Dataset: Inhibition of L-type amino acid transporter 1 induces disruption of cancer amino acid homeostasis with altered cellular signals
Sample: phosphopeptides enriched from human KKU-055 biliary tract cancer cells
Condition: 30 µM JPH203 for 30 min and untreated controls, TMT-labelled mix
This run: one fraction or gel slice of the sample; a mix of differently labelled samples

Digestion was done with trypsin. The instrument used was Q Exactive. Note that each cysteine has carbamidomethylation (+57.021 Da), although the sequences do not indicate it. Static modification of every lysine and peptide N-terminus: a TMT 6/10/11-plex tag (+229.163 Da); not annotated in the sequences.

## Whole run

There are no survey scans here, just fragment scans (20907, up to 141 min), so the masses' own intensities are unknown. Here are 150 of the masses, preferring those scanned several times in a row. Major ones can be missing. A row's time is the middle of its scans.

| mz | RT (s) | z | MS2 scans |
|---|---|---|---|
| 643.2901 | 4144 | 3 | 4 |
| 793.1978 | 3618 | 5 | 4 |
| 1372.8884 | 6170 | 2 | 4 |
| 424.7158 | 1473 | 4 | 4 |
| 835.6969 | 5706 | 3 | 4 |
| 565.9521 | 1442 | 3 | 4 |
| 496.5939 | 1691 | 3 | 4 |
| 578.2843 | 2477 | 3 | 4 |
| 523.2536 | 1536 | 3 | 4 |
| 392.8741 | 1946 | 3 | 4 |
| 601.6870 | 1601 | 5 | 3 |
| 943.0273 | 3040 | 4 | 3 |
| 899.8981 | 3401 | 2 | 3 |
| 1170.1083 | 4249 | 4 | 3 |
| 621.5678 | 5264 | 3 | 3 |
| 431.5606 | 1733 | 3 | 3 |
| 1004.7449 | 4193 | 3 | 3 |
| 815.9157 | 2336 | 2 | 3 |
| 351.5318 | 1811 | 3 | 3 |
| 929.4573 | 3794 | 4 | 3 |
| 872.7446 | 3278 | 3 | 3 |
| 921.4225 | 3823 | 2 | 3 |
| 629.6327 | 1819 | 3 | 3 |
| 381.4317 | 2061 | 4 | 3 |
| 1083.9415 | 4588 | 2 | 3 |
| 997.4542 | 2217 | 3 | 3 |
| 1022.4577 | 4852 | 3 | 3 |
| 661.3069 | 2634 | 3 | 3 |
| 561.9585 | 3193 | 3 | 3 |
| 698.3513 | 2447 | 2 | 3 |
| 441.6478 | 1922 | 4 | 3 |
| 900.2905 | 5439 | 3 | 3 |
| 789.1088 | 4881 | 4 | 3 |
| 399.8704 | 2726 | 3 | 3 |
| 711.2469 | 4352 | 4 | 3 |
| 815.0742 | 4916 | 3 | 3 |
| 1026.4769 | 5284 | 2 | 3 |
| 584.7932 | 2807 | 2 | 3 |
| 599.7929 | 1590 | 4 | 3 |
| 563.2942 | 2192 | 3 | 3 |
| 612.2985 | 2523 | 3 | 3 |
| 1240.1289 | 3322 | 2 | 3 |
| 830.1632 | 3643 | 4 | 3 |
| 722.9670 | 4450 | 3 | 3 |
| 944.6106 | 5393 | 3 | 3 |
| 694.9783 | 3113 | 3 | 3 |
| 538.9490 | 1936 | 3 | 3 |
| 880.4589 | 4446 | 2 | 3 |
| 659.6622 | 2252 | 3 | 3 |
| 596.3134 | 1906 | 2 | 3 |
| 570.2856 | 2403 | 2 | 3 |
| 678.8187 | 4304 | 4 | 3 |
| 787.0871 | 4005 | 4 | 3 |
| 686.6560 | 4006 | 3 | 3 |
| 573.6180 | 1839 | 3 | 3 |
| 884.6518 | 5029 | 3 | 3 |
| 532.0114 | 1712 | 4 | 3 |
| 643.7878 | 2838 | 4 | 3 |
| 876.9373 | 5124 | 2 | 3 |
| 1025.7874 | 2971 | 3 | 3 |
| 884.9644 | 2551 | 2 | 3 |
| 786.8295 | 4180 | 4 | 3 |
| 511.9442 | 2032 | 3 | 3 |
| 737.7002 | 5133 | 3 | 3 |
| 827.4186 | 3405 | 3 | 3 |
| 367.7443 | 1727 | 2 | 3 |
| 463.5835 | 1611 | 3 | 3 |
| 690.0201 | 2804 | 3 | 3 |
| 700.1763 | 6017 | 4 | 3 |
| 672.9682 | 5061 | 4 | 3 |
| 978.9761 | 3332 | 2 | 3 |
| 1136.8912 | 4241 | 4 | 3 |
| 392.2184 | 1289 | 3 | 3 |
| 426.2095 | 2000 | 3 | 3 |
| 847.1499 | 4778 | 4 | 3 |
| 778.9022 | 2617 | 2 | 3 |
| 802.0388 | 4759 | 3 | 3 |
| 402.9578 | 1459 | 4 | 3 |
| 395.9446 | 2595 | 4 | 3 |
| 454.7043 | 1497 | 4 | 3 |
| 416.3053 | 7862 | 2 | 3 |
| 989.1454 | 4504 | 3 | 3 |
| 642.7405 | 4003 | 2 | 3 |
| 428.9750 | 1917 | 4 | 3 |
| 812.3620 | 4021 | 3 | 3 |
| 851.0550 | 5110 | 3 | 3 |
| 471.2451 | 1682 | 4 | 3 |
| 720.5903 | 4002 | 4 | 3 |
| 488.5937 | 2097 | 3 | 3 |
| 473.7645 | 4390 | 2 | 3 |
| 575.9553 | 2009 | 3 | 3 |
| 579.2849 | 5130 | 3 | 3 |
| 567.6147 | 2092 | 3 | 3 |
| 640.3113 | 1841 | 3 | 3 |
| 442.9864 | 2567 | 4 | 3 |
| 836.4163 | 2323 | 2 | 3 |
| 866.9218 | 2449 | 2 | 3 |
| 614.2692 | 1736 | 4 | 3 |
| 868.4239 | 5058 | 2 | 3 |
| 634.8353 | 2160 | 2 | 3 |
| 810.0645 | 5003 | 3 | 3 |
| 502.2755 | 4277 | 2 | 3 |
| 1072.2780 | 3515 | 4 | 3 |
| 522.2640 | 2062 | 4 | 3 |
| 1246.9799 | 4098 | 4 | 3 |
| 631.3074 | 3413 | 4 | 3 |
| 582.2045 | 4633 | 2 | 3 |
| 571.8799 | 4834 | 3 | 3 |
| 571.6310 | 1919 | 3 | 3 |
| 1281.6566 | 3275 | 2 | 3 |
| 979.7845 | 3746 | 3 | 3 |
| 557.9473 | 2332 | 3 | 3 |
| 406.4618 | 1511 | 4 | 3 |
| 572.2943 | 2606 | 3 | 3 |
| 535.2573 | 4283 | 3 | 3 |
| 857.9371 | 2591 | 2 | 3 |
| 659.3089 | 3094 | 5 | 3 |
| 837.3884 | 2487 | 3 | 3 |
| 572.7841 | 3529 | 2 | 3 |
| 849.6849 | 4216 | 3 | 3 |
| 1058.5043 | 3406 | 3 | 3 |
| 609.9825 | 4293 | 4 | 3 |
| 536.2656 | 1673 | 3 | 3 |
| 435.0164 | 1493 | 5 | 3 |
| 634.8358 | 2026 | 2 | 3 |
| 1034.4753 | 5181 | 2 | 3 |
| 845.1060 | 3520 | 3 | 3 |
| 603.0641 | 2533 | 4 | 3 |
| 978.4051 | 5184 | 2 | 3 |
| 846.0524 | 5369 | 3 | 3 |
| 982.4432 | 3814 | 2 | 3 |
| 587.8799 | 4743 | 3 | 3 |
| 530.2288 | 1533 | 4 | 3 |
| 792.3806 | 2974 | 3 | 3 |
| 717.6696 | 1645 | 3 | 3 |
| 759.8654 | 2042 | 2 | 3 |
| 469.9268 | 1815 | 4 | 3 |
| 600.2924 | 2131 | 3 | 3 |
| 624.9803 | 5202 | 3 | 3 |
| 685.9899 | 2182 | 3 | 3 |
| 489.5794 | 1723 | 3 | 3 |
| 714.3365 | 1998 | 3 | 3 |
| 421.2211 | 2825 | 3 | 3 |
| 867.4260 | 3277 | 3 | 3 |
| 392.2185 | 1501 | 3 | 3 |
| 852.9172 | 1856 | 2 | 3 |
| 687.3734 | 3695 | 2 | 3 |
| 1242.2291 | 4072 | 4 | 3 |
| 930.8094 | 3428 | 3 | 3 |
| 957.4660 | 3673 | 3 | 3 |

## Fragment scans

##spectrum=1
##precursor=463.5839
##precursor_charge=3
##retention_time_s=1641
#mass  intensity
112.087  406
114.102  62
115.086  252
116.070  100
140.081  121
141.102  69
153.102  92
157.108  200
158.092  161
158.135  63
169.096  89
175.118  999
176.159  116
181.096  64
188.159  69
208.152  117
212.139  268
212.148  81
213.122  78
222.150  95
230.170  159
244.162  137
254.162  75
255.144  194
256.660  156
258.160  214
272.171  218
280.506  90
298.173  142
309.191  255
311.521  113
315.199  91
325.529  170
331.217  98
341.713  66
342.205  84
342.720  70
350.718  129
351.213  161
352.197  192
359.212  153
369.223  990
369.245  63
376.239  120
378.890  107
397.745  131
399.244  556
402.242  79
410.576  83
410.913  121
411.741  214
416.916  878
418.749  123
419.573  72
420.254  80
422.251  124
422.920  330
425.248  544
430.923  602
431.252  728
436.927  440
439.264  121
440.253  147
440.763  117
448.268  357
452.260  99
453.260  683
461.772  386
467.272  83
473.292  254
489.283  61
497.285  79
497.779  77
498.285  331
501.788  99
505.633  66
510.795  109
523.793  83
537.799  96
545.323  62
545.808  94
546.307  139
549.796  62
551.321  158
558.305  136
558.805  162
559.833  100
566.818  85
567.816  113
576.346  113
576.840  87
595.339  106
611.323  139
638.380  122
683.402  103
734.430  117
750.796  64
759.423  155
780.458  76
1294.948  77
Best hit: ERPART(+79.97)PPR (confidence 0.99)
Protein: Zinc finger CCCH domain-containing protein 18 (ZC3H18, Q86VM9)
Assignments: y1 at 175.118; y2 at 272.171; y3 at 369.223; b1 at 359.212; b2++ at 258.160; b4 at 683.402; b4++ at 342.205; b5++ at 420.254; y1-H2O at 157.108; y1-NH3 at 158.092; y2-H2O at 254.162; y2-NH3 at 255.144; y3-H2O at 351.213; y3-NH3 at 352.197; y4-H3PO4 at 452.260; b2-NH3 at 498.285; b3-NH3 at 595.339; b3-NH3++ at 298.173; b5-NH3++ at 411.741; b6-H3PO4++ at 461.772; a1 at 331.217; precursor-H3PO4+++ at 430.923; imm R-NH3 at 112.087; intact tag at 230.170

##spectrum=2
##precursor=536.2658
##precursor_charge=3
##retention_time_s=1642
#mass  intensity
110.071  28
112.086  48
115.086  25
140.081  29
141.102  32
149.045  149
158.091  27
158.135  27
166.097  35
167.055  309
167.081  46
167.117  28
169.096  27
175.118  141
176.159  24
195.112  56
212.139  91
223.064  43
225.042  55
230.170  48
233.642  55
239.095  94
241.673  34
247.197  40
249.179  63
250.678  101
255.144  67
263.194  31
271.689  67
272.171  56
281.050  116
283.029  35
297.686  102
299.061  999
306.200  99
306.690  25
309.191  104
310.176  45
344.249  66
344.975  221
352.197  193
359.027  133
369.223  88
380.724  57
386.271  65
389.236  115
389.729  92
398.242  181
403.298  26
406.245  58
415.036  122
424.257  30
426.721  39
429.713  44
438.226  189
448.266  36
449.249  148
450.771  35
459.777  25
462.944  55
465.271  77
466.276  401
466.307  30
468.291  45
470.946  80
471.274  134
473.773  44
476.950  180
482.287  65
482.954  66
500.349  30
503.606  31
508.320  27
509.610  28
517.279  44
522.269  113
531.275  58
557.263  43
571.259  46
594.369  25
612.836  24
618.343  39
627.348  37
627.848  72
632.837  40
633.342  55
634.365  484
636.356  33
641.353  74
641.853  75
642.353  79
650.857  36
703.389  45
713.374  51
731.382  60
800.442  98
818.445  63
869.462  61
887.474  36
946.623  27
Best hit: RRS(+79.97)PS(+79.97)PAPPPR (confidence 0.99)
Protein: Serine/arginine repetitive matrix protein 1 (SRRM1, Q8IYB3)
Assignments: y1 at 175.118; y2 at 272.171; y3 at 369.223; y4 at 466.276; y4++ at 233.642; y6 at 634.365; b1 at 386.271; b2++ at 271.689; b7++ at 571.259; y1-NH3 at 158.091; y2-NH3 at 255.144; y3-NH3 at 352.197; y4-H2O at 448.266; y4-NH3 at 449.249; y7-H3PO4 at 703.389; y8-H3PO4 at 800.442; b3-H3PO4++ at 306.200; b5-H3PO4++ at 438.226; b7-H3PO4++ at 522.269; precursor-H3PO4+++ at 503.606; imm R-NH3 at 112.086; intact tag at 230.170

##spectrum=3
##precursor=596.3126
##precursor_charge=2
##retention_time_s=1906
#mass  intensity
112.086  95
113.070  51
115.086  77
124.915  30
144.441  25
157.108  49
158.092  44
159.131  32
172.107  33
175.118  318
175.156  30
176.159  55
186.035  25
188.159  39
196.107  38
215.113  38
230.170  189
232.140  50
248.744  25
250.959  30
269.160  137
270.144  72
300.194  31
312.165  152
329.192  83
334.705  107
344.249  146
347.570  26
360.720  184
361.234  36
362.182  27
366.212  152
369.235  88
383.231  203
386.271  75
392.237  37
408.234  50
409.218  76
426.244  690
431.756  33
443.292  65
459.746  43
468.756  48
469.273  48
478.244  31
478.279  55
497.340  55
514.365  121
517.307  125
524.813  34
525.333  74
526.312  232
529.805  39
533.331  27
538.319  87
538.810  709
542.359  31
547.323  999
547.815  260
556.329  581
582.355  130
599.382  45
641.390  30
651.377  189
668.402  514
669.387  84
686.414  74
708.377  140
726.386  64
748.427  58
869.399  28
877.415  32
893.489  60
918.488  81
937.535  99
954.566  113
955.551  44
Best hit: RGVGS(+79.97)PPGR (confidence 0.99)
Protein: Histone-lysine N-methyltransferase NSD2 (NSD2, O96028)
Assignments: y1 at 175.118; y2 at 232.140; y3 at 329.192; y4 at 426.244; b1 at 386.271; b2 at 443.292; b3 at 542.359; b4 at 599.382; b4++ at 300.194; y1-H2O at 157.108; y1-NH3 at 158.092; y2-NH3 at 215.113; y3-NH3 at 312.165; y4-H2O at 408.234; y4-NH3 at 409.218; y8-H3PO4 at 708.377; b3-NH3 at 525.333; b4-NH3 at 582.355; b5-H3PO4 at 668.402; b5-H3PO4++ at 334.705; b6-H3PO4++ at 383.231; b7-H3PO4++ at 431.756; a3 at 514.365; precursor-H3PO4++ at 547.323; imm R-NH3 at 112.086; intact tag at 230.170

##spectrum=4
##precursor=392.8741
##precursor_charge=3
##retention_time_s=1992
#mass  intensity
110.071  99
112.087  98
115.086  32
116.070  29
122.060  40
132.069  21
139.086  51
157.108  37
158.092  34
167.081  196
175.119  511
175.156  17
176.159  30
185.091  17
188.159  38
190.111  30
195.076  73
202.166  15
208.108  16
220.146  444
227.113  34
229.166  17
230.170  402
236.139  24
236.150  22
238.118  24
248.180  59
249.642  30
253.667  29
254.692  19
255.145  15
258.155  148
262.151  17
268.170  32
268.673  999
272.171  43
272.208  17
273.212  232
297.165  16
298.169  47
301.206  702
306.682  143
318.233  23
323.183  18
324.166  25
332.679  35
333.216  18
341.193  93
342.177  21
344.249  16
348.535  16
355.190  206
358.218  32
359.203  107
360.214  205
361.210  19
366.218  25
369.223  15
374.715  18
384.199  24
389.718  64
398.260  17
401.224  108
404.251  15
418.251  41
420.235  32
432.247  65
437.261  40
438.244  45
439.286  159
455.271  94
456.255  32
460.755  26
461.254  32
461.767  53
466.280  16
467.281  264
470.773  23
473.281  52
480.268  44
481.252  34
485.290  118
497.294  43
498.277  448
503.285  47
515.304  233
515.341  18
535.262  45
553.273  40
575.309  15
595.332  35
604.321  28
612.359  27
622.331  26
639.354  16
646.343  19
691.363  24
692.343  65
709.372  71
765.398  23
Best hit: APS(+79.97)PPSRR (confidence 0.99)
Protein: G protein-regulated inducer of neurite outgrowth 1 (GPRIN1, Q7Z2K8)
Assignments: y1 at 175.119; y3 at 418.251; y4 at 515.304; y4++ at 258.155; y5 at 612.359; y5++ at 306.682; b1 at 301.206; b2 at 398.260; y1-H2O at 157.108; y1-NH3 at 158.092; y3-NH3 at 401.224; y4-H2O at 497.294; y4-NH3 at 498.277; y4-NH3++ at 249.642; y5-NH3 at 595.332; y5-NH3++ at 298.169; y6-H3PO4++ at 341.193; y7-H3PO4++ at 389.718; b3-H3PO4 at 467.281; a1 at 273.212; precursor-H3PO4+++ at 360.214; internal PS-H2O at 167.081; internal PS at 185.091; internal PPSR at 438.244; imm R-NH3 at 112.087; intact tag at 230.170

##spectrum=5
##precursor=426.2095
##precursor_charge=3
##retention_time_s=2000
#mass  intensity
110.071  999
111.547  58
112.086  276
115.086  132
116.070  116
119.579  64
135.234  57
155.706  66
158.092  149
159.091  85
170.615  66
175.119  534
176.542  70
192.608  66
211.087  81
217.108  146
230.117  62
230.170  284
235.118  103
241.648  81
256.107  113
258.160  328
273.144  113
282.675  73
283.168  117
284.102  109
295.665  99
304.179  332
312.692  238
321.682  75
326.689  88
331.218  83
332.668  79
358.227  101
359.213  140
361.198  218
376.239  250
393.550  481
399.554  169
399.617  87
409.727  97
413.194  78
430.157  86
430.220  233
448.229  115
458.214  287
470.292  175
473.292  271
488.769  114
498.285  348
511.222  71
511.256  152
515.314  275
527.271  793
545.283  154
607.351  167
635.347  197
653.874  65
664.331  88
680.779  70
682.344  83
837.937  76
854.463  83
Best hit: ERHPS(+79.97)WR (confidence 0.99)
Protein: Eukaryotic translation initiation factor 4B (EIF4B, P23588)
Assignments: y1 at 175.119; y2 at 361.198; b1 at 359.213; b2 at 515.314; b2++ at 258.160; b3++ at 326.689; y1-NH3 at 158.092; y3-H3PO4 at 430.220; y4-H3PO4 at 527.271; y5-H3PO4 at 664.331; y5-H3PO4++ at 332.668; b2-NH3 at 498.285; b3-NH3 at 635.347; b5-H3PO4++ at 409.727; a1 at 331.218; precursor-H3PO4+++ at 393.550; internal HP at 235.118; imm H at 110.071; imm R-NH3 at 112.086; imm W at 159.091; intact tag at 230.170

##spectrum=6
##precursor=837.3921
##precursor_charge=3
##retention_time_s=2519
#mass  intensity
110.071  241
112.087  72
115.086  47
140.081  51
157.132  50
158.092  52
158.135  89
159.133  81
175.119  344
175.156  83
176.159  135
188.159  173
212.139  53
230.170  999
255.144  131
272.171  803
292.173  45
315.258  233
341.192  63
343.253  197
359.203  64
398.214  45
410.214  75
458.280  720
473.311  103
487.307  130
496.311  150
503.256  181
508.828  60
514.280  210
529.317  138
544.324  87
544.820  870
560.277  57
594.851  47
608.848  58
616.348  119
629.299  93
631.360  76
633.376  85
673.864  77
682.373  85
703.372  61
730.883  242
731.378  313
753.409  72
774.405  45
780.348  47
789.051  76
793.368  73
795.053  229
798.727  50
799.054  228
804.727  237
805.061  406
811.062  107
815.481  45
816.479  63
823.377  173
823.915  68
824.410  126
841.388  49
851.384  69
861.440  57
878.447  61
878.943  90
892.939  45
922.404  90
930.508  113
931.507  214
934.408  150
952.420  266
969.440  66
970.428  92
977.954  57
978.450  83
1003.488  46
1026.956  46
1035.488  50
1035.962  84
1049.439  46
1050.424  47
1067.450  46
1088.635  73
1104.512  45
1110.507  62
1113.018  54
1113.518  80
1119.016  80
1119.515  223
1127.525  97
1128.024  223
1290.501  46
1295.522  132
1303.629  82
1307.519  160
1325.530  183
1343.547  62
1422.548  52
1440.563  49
Best hit: IDASKNEEDEGHS(+79.97)NSSPR (confidence 0.80) or IDASKNEEDEGHSNSS(+79.97)PR (confidence 0.15)
Same sequence; the site is what is uncertain.
Protein: Heterogeneous nuclear ribonucleoprotein D0 (HNRNPD, Q14103)
Assignments, assuming the first: y1 at 175.119; y2 at 272.171; y3 at 359.203; y5 at 560.277; b1 at 343.253; b2 at 458.280; b3 at 529.317; b4 at 616.348; b5++ at 487.307; b6++ at 544.324; b7++ at 608.848; b9++ at 730.883; b11++ at 823.915; y1-NH3 at 158.092; y2-NH3 at 255.144; y3-H2O at 341.192; y6-H3PO4 at 629.299; y8-H3PO4 at 823.377; y9-H3PO4 at 952.420; y10-H3PO4 at 1067.450; y12-H3PO4 at 1325.530; y16-H3PO4++ at 977.954; a1 at 315.258; precursor-H3PO4+++ at 804.727; internal DASK at 631.360; imm H at 110.071; imm R-NH3 at 112.087; intact tag at 230.170; b9++ isotope at 731.378; precursor-H3PO4+++ isotope at 805.061; b11++ isotope at 824.410; y16-H3PO4++ isotope at 978.450

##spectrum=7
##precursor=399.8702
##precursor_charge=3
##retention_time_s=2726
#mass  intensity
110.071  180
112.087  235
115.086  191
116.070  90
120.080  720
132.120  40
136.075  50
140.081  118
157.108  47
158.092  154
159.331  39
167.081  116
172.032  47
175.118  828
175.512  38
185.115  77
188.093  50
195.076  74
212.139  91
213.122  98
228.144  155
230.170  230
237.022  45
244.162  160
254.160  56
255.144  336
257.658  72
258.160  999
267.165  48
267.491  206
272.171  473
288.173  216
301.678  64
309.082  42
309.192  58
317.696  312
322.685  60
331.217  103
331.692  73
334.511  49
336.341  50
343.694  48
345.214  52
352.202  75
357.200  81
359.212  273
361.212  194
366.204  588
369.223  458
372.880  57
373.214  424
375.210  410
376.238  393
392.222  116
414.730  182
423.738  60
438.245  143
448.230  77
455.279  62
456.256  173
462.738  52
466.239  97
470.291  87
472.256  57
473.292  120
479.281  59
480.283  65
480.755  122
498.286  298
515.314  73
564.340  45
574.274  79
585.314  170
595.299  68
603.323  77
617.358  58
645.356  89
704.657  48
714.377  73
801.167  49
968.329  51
Best hit: ERFS(+79.97)PPR (confidence 0.99)
Protein: Serrate RNA effector molecule homolog (SRRT, Q9BXP5)
Assignments: y1 at 175.118; y2 at 272.171; y3 at 369.223; y3++ at 185.115; b1 at 359.212; b2 at 515.314; b2++ at 258.160; b3++ at 331.692; y1-H2O at 157.108; y1-NH3 at 158.092; y2-H2O at 254.160; y2-NH3 at 255.144; y4-H3PO4 at 438.245; y5-H3PO4 at 585.314; b2-NH3 at 498.286; b3-NH3 at 645.356; b3-H2O++ at 322.685; b4-H3PO4++ at 366.204; b5-H3PO4++ at 414.730; a1 at 331.217; imm R-NH3 at 112.087; imm F at 120.080; intact tag at 230.170

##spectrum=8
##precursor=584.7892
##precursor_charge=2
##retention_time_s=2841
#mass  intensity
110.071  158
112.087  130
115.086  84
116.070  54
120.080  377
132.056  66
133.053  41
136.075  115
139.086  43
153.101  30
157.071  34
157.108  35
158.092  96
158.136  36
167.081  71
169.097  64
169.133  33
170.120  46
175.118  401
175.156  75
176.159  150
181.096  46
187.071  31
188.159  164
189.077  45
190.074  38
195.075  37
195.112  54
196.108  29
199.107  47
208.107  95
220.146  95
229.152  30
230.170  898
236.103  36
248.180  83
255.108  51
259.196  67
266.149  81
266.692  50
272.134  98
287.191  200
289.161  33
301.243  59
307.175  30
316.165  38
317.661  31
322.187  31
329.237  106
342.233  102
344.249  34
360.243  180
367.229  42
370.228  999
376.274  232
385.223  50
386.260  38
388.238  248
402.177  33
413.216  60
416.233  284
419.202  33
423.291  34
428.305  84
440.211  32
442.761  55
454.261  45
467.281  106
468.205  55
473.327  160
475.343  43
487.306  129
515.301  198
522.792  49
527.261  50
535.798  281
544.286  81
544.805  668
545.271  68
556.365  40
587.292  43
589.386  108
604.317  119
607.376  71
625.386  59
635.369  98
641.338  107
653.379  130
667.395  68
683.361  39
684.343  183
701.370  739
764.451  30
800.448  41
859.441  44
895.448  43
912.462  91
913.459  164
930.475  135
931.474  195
Best hit: GT(+79.97)PPAFNR (confidence 0.99)
Protein: Non-POU domain-containing octamer-binding protein (NONO, Q15233)
Assignments: y1 at 175.118; y2 at 289.161; y5 at 604.317; y6 at 701.370; b1 at 287.191; b2 at 468.205; y1-H2O at 157.108; y1-NH3 at 158.092; y2-NH3 at 272.134; y3-NH3 at 419.202; y5-NH3 at 587.292; y6-NH3 at 684.343; b2-H3PO4 at 370.228; b3-H3PO4 at 467.281; b5-H3PO4 at 635.369; a1 at 259.196; a2 at 440.211; precursor-H3PO4++ at 535.798; internal PPA at 266.149; internal PAF at 316.165; internal PPAF at 413.216; internal PPAFN at 527.261; imm R-NH3 at 112.087; imm F at 120.080; intact tag at 230.170

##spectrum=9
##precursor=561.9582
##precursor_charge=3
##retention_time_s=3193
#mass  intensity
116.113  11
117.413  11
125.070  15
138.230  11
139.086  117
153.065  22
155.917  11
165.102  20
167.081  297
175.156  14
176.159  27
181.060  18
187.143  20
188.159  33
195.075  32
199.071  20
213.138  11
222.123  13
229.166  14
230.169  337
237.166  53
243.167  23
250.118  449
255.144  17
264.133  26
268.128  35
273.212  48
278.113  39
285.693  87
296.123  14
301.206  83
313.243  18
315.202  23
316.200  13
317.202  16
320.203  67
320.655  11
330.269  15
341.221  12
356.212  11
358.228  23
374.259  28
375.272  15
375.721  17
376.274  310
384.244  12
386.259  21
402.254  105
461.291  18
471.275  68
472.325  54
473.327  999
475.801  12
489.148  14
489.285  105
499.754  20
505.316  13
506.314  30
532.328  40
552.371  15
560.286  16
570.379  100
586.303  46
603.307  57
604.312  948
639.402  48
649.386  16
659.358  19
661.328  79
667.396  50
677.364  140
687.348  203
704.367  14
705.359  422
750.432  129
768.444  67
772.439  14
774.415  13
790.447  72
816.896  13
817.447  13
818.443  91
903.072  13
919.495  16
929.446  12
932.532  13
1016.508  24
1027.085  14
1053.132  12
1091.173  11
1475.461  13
Best hit: ATSDTLES(+79.97)PPK (confidence 0.99)
Protein: Ubiquitin carboxyl-terminal hydrolase 1 (USP1, O94782)
Assignments: y1 at 376.274; y2 at 473.327; y2++ at 237.166; y3 at 570.379; y3++ at 285.693; b1 at 301.206; b2 at 402.254; b3 at 489.285; b4 at 604.312; b5 at 705.359; b6 at 818.443; y3-H2O at 552.371; y4-H3PO4 at 639.402; y4-H3PO4++ at 320.203; y5-H3PO4 at 768.444; b2-H2O at 384.244; b3-H2O at 471.275; b4-H2O at 586.303; b5-H2O at 687.348; b8-H3PO4 at 1016.508; a1 at 273.212; a2 at 374.259; a3 at 461.291; a5 at 677.364; a6 at 790.447; intact tag at 230.169

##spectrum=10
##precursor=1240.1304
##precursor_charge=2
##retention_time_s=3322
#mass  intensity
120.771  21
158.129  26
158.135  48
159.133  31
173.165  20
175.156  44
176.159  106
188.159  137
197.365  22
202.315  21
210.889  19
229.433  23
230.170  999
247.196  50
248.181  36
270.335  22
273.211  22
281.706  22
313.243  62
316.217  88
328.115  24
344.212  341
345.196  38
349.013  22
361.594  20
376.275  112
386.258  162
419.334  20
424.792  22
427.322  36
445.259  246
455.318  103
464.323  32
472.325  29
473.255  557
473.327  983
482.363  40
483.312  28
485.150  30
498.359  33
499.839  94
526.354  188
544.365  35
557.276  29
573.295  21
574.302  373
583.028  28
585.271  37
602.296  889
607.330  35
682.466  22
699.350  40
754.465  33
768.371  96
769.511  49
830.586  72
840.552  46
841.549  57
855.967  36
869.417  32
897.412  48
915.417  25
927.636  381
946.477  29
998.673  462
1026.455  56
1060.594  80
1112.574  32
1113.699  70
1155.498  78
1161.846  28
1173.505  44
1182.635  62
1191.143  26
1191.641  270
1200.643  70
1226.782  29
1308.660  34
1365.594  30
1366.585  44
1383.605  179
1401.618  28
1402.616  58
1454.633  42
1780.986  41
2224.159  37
Best hit: NEEPS(+79.97)EEEIDAPKPK (confidence 0.99)
Protein: Nucleolar RNA helicase 2 (DDX21, Q9NR30)
Assignments: y1 at 376.275; y2 at 473.327; y3 at 830.586; y4 at 927.636; y5 at 998.673; y6 at 1113.699; y7 at 1226.782; b1 at 344.212; b2 at 473.255; b3 at 602.296; b4 at 699.350; y2-H2O at 455.318; b3-NH3 at 585.271; b5-H3PO4 at 768.371; b6-H3PO4 at 897.412; b7-H3PO4 at 1026.455; b8-H3PO4 at 1155.498; b10-H3PO4 at 1383.605; b11-H3PO4 at 1454.633; a1 at 316.217; a2 at 445.259; a3 at 574.302; precursor-H3PO4++ at 1191.143; internal APK at 526.354; intact tag at 230.170

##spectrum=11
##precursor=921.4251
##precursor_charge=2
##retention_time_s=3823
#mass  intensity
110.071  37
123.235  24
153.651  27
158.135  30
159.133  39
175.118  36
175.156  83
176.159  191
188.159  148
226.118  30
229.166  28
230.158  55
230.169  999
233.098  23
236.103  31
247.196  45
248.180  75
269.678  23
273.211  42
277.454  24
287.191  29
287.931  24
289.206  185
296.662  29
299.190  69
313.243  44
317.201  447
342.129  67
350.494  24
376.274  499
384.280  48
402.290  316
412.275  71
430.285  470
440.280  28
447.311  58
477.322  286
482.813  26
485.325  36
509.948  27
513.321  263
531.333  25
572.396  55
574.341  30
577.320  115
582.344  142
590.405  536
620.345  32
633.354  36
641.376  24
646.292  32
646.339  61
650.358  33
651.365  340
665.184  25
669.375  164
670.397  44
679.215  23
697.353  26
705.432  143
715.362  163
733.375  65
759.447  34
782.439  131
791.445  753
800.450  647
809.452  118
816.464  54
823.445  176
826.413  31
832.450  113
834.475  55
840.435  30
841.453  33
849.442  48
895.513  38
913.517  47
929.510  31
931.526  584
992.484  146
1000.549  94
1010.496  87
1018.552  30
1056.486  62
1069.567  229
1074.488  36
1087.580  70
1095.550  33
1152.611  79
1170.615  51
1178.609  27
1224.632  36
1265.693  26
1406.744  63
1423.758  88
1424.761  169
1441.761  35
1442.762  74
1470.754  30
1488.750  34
Best hit: SLM(+15.99)S(+79.97)S(+79.97)PEDLTK (confidence 0.99)
Protein: Microtubule-associated protein 1B (MAP1B, P46821)
Assignments: y1 at 376.274; y2 at 477.322; y3 at 590.405; y4 at 705.432; y5 at 834.475; y6 at 931.526; b1 at 317.201; b2 at 430.285; b3 at 577.320; y3-H2O at 572.396; y5-H2O at 816.464; y6-H2O at 913.517; y7-H3PO4 at 1000.549; b2-H2O at 412.275; b3-CH4SO at 513.321; b4-H3PO4 at 646.339; a1 at 289.206; a2 at 402.290; internal PED at 342.129; intact tag at 230.169

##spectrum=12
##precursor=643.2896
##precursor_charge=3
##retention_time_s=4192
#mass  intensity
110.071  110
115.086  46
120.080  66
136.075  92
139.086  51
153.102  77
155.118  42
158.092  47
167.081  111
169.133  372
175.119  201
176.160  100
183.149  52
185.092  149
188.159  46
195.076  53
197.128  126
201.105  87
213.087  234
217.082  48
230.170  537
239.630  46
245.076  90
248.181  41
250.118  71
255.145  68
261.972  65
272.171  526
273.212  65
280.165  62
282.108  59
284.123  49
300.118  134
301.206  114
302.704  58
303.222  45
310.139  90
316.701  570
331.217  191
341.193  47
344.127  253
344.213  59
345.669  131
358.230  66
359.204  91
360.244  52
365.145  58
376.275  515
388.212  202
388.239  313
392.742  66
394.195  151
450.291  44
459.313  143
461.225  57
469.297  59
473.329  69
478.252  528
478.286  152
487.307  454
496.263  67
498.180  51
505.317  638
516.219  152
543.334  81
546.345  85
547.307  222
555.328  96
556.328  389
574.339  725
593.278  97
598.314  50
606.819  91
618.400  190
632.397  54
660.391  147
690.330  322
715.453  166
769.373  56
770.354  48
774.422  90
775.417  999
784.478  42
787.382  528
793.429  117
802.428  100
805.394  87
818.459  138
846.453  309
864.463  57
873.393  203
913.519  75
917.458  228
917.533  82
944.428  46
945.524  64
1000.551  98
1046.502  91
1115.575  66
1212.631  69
Best hit: TFS(+79.97)LDAVPPDHS(+79.97)PR (confidence 0.99)
Protein: Rhotekin (RTKN, Q9BST9)
Assignments: y1 at 175.119; y2 at 272.171; b1 at 331.217; b2 at 478.286; b5 at 873.393; b6 at 944.428; y1-NH3 at 158.092; y2-NH3 at 255.145; y3-H3PO4 at 341.193; y4-H3PO4 at 478.252; y4-H3PO4++ at 239.630; y5-H3PO4 at 593.278; y6-H3PO4 at 690.330; y6-H3PO4++ at 345.669; y7-H3PO4 at 787.382; y7-H3PO4++ at 394.195; b3-H3PO4 at 547.307; b4-H3PO4 at 660.391; b5-H3PO4 at 775.417; b6-H3PO4 at 846.453; b7-H3PO4 at 945.524; a1 at 303.222; a2 at 450.291; internal PPD at 310.139; imm H at 110.071; imm F at 120.080; intact tag at 230.170

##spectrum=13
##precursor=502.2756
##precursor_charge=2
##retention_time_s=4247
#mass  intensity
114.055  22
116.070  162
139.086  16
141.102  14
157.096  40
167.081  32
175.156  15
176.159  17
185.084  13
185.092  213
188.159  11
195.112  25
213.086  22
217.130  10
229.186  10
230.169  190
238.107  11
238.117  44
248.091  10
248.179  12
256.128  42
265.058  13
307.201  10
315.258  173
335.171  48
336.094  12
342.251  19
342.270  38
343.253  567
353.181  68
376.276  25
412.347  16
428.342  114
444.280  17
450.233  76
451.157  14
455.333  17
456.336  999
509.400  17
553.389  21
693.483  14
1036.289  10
Best hit: LLPPAS(+79.97)P (confidence 0.45) or ILPPAS(+79.97)P (confidence 0.45) or LIPPAS(+79.97)P (confidence 0.10)
The sequence fits with Ile and with Leu.
Protein: Telomere length regulation protein TEL2 homolog (TELO2, Q9Y4R8) (or a close relative)
Assignments, assuming the first: y1 at 116.070; y4 at 451.157; b1 at 343.253; b2 at 456.336; b3 at 553.389; y2-H3PO4 at 185.092; y2-H2O at 265.058; y3-H3PO4 at 256.128; y3-H2O at 336.094; y4-H3PO4 at 353.181; y5-H3PO4 at 450.233; a1 at 315.258; a2 at 428.342; internal PP at 195.112; intact tag at 230.169

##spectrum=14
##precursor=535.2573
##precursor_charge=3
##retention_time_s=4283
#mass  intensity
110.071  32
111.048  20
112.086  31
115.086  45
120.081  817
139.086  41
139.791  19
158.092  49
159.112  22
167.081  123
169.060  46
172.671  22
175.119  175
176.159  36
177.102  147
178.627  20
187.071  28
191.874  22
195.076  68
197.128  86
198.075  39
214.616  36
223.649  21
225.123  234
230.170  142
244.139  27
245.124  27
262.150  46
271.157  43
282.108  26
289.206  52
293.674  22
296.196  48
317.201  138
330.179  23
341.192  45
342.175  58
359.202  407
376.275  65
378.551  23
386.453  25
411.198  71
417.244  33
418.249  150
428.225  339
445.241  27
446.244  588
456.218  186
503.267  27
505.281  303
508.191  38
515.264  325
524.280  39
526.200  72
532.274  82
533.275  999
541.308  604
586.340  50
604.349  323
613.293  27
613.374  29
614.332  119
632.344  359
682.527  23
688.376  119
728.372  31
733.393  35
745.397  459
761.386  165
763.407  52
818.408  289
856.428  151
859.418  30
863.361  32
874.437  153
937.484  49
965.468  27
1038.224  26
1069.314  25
Best hit: SESVEGFLS(+79.97)PSR (confidence 0.99)
Protein: Calmodulin-regulated spectrin-associated protein 2 (CAMSAP2, Q08AD1)
Assignments: y1 at 175.119; y2 at 262.150; y3 at 359.202; y4 at 526.200; b1 at 317.201; b2 at 446.244; b3 at 533.275; b4 at 632.344; b5 at 761.386; b6 at 818.408; b7 at 965.468; y1-NH3 at 158.092; y2-H2O at 244.139; y2-NH3 at 245.124; y3-H2O at 341.192; y3-NH3 at 342.175; y4-H3PO4 at 428.225; y4-H2O at 508.191; y4-H3PO4++ at 214.616; y5-H3PO4 at 541.308; y5-H3PO4++ at 271.157; y6-H3PO4 at 688.376; y7-H3PO4 at 745.397; y8-H3PO4 at 874.437; b3-H2O at 515.264; b4-H2O at 614.332; a1 at 289.206; a2 at 418.249; a3 at 505.281; a4 at 604.349; a5 at 733.393; a7 at 937.484; internal EG-H2O at 169.060; internal EG at 187.071; imm R-NH3 at 112.086; imm F at 120.081; intact tag at 230.170

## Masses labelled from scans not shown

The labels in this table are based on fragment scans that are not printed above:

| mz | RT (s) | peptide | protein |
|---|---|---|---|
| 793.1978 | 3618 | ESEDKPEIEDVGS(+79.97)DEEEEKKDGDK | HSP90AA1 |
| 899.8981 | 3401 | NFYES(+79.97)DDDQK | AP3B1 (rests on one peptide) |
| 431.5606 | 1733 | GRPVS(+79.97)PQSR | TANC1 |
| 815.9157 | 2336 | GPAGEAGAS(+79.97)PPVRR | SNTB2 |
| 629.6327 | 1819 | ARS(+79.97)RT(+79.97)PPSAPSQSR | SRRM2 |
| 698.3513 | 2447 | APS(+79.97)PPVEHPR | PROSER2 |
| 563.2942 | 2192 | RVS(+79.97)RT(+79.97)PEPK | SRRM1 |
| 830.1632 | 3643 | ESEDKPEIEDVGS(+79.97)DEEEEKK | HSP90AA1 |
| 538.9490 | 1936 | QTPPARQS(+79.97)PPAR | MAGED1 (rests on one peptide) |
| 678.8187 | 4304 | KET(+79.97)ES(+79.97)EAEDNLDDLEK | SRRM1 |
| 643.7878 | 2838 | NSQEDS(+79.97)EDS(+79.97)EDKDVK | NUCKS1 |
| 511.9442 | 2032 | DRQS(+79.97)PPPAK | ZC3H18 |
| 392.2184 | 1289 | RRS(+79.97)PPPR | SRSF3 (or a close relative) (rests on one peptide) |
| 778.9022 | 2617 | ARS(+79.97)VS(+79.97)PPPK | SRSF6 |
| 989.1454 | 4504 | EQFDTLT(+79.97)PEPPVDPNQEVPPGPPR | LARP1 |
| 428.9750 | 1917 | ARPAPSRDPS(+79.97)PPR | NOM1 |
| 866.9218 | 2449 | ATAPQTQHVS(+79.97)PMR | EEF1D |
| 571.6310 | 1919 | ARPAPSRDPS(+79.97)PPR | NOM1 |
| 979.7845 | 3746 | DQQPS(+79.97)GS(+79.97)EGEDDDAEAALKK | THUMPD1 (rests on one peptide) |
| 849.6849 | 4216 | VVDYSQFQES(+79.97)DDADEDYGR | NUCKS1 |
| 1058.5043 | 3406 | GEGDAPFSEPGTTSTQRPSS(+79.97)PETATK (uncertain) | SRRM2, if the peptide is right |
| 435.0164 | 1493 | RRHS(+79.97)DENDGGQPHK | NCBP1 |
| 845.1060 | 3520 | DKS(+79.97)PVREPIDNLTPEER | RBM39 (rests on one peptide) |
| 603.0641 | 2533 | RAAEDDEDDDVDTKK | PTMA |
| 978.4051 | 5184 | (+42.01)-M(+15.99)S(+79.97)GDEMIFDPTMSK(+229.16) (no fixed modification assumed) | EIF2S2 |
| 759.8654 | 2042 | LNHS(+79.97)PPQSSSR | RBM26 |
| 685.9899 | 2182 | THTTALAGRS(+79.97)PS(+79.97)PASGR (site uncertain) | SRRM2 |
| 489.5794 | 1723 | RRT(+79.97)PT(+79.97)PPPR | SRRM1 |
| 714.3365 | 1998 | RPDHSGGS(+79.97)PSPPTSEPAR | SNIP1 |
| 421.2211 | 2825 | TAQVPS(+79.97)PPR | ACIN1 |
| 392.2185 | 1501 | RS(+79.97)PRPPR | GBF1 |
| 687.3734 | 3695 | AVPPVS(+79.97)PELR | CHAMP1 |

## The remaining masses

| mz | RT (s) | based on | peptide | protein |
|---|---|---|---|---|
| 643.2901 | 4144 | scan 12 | TFS(+79.97)LDAVPPDHS(+79.97)PR | RTKN |
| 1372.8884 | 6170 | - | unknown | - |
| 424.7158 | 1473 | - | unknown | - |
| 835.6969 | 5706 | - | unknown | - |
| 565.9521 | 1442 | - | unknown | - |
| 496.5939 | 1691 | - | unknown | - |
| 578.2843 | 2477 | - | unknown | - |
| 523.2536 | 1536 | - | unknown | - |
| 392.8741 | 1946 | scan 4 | APS(+79.97)PPSRR | GPRIN1 |
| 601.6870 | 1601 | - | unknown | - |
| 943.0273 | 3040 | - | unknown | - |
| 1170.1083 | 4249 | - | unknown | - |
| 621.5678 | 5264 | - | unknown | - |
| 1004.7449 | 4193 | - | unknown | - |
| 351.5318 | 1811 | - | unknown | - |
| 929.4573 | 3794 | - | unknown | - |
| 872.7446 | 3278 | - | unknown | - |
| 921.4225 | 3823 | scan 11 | SLM(+15.99)S(+79.97)S(+79.97)PEDLTK | MAP1B |
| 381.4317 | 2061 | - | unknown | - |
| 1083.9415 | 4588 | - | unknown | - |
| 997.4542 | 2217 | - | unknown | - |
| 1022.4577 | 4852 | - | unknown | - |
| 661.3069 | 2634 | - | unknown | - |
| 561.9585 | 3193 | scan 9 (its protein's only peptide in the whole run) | ATSDTLES(+79.97)PPK | USP1 (rests on one peptide) |
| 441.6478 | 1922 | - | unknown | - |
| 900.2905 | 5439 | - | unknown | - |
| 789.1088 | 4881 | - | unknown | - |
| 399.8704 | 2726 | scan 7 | ERFS(+79.97)PPR | SRRT |
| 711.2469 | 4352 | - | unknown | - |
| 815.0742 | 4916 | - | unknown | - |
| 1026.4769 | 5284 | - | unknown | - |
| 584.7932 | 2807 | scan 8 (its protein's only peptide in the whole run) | GT(+79.97)PPAFNR | NONO (rests on one peptide) |
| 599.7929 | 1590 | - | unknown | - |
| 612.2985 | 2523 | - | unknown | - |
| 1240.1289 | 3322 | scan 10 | NEEPS(+79.97)EEEIDAPKPK | DDX21 |
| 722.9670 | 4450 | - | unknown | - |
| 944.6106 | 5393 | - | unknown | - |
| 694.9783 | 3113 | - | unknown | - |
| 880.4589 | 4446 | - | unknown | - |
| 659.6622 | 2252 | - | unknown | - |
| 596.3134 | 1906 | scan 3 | RGVGS(+79.97)PPGR | NSD2 |
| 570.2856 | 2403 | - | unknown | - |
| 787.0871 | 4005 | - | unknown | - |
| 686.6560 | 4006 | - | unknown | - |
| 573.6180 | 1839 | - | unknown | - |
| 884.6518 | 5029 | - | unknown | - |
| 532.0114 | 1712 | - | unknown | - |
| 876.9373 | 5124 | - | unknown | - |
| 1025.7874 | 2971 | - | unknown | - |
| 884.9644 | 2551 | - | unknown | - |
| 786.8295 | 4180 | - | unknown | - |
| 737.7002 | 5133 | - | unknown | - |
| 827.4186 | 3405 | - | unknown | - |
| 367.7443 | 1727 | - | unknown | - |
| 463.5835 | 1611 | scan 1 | ERPART(+79.97)PPR | ZC3H18 |
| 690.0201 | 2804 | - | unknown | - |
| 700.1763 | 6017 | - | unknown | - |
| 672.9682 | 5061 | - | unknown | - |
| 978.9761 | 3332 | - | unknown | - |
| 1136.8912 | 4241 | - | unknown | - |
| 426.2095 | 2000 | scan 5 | ERHPS(+79.97)WR | EIF4B |
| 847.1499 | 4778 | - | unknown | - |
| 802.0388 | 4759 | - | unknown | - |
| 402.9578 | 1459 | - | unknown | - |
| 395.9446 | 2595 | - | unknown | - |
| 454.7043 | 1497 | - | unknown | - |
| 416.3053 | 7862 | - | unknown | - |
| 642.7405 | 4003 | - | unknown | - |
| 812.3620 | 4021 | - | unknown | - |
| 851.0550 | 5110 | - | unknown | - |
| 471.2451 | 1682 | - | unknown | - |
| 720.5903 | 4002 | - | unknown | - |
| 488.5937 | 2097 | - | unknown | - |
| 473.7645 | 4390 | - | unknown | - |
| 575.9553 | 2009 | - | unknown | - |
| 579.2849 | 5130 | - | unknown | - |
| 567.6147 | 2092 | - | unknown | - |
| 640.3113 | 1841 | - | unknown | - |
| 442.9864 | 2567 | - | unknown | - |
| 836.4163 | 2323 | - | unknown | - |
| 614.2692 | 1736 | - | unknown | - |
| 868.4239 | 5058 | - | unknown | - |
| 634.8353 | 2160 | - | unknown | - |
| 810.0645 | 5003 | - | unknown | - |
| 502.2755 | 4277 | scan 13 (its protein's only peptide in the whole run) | LLPPAS(+79.97)P (I or L uncertain) | TELO2 (or a close relative) (rests on one peptide) |
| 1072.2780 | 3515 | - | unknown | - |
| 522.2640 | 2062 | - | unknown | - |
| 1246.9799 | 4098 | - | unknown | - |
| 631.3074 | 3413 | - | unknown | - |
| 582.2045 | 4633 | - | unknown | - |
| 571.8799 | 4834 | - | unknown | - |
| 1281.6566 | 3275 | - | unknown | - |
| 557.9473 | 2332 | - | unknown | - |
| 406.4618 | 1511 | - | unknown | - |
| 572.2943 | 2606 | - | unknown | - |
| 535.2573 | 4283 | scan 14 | SESVEGFLS(+79.97)PSR | CAMSAP2 |
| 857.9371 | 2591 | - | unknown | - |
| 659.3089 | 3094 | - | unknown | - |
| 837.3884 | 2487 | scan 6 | IDASKNEEDEGHS(+79.97)NSSPR (site uncertain) | HNRNPD |
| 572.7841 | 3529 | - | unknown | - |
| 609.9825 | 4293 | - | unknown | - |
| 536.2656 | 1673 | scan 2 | RRS(+79.97)PS(+79.97)PAPPPR | SRRM1 |
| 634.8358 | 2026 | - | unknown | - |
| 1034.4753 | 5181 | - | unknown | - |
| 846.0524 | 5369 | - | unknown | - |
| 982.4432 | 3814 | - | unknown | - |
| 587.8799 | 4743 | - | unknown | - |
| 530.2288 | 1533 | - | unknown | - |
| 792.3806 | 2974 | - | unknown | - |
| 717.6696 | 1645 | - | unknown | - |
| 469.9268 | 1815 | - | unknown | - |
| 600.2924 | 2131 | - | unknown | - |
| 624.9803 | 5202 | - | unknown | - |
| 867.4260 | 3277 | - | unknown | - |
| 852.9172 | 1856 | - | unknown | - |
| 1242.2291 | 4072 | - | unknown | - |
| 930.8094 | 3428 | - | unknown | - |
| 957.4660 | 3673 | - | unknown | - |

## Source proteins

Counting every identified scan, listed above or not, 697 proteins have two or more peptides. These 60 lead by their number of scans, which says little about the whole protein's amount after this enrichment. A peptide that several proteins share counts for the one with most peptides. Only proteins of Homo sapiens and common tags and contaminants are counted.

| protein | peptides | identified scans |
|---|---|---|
| Serine/arginine repetitive matrix protein 2 (SRRM2, Q9UQ35) | 88 | 282 |
| Serine/arginine repetitive matrix protein 1 (SRRM1, Q8IYB3) | 40 | 199 |
| Cofilin-1 (CFL1, P23528) | 2 | 118 |
| Nuclear ubiquitous casein and cyclin-dependent kinase substrate 1 (NUCKS1, Q9H1E3) | 12 | 72 |
| Elongation factor 1-delta (EEF1D, P29692) | 9 | 62 |
| RNA-binding motif protein, X chromosome (RBMX, P38159) | 14 | 58 |
| Large ribosomal subunit protein P2 (RPLP2, P05387) | 3 | 55 |
| Neuroblast differentiation-associated protein AHNAK (AHNAK, Q09666) | 12 | 54 |
| Heat shock protein HSP 90-beta (HSP90AB1, P08238) | 9 | 49 |
| Lamina-associated polypeptide 2, isoforms beta/gamma (TMPO, P42167) | 6 | 49 |
| Histone H1.5 (H1-5, P16401) | 4 | 46 |
| Heat shock protein HSP 90-alpha (HSP90AA1, P07900) | 13 | 38 |
| Eukaryotic translation initiation factor 2 subunit 2 (EIF2S2, P20042) | 2 | 32 |
| Bcl-2-associated transcription factor 1 (BCLAF1, Q9NYF8) | 13 | 31 |
| Apoptotic chromatin condensation inducer in the nucleus (ACIN1, Q9UKV3) | 9 | 31 |
| Ras GTPase-activating protein-binding protein 1 (G3BP1, Q13283) | 3 | 31 |
| Microtubule-associated protein 4 (MAP4, P27816) | 6 | 29 |
| Ran-binding protein 3 (RANBP3, Q9H6Z4) | 2 | 29 |
| Zinc finger CCCH domain-containing protein 13 (ZC3H13, Q5T200) | 16 | 26 |
| 17S U2 SnRNP complex component HTATSF1 (HTATSF1, O43719) | 8 | 26 |
| Nucleolar RNA helicase 2 (DDX21, Q9NR30) | 8 | 25 |
| DNA replication licensing factor MCM3 (MCM3, P25205) | 3 | 25 |
| Microtubule-associated protein 1B (MAP1B, P46821) | 14 | 24 |
| Prelamin-A/C (LMNA, P02545) | 7 | 24 |
| Serine/arginine-rich splicing factor 6 (SRSF6, Q13247) | 3 | 24 |
| Sequestosome-1 (SQSTM1, Q13501) | 7 | 23 |
| Nucleophosmin (NPM1, P06748) | 11 | 22 |
| Coiled-coil domain-containing protein 86 (CCDC86, Q9H6F5) | 5 | 21 |
| Thyroid hormone receptor-associated protein 3 (THRAP3, Q9Y2W1) | 13 | 20 |
| TP53-binding protein 1 (TP53BP1, Q12888) | 12 | 20 |
| Nuclear envelope pore membrane protein POM 121 (POM121, Q96HA1) | 6 | 20 |
| Isoform 4 of Splicing factor 1 (SF1, Q15637-4) (or a close relative) | 2 | 20 |
| La-related protein 1 (LARP1, Q6PKG0) | 6 | 19 |
| cAMP-dependent protein kinase type I-alpha regulatory subunit (PRKAR1A, P10644) | 2 | 19 |
| Cyclin-dependent kinase 13 (CDK13, Q14004) | 11 | 18 |
| Transcription intermediary factor 1-beta (TRIM28, Q13263) | 7 | 18 |
| MAP7 domain-containing protein 1 (MAP7D1, Q3KQU3) | 7 | 18 |
| Transformer-2 protein homolog beta (TRA2B, P62995) | 6 | 18 |
| Proliferation marker protein Ki-67 (MKI67, P46013) | 12 | 17 |
| Protein PRRC2A (PRRC2A, P48634) | 6 | 17 |
| Zinc finger protein 318 (ZNF318, Q5VUA4) | 6 | 17 |
| Forkhead box protein K1 (FOXK1, P85037) | 5 | 17 |
| PC4 and SFRS1-interacting protein (PSIP1, O75475) | 5 | 17 |
| Chromosome alignment-maintaining phosphoprotein 1 (CHAMP1, Q96JM3) | 3 | 17 |
| Heterogeneous nuclear ribonucleoprotein A1 (HNRNPA1, P09651) (or a close relative) | 3 | 17 |
| Heat shock factor protein 1 (HSF1, Q00613) | 2 | 17 |
| Matrin-3 (MATR3, P43243) | 11 | 16 |
| Vimentin (VIM, P08670) | 9 | 16 |
| Prothymosin alpha (PTMA, P06454) | 4 | 16 |
| Centrosomal protein of 170 kDa (CEP170, Q5SW79) | 10 | 15 |
| Eukaryotic translation initiation factor 4B (EIF4B, P23588) | 10 | 15 |
| E3 ubiquitin-protein ligase TRIP12 (TRIP12, Q14669) | 7 | 15 |
| Gap junction alpha-1 protein (GJA1, P17302) | 6 | 15 |
| Myristoylated alanine-rich C-kinase substrate (MARCKS, P29966) | 4 | 15 |
| Periphilin-1 (PPHLN1, Q8NEY8) | 4 | 15 |
| Sister chromatid cohesion protein PDS5 homolog B (PDS5B, Q9NTI5) | 4 | 15 |
| Keratin, type II cytoskeletal 8 (KRT8, P05787) | 7 | 14 |
| DNA topoisomerase 2-alpha (TOP2A, P11388) | 6 | 14 |
| WASH complex subunit 2A (WASHC2A, Q641Q2) (or a close relative) | 6 | 14 |
| Lipolysis-stimulated lipoprotein receptor (LSR, Q86X29) | 6 | 14 |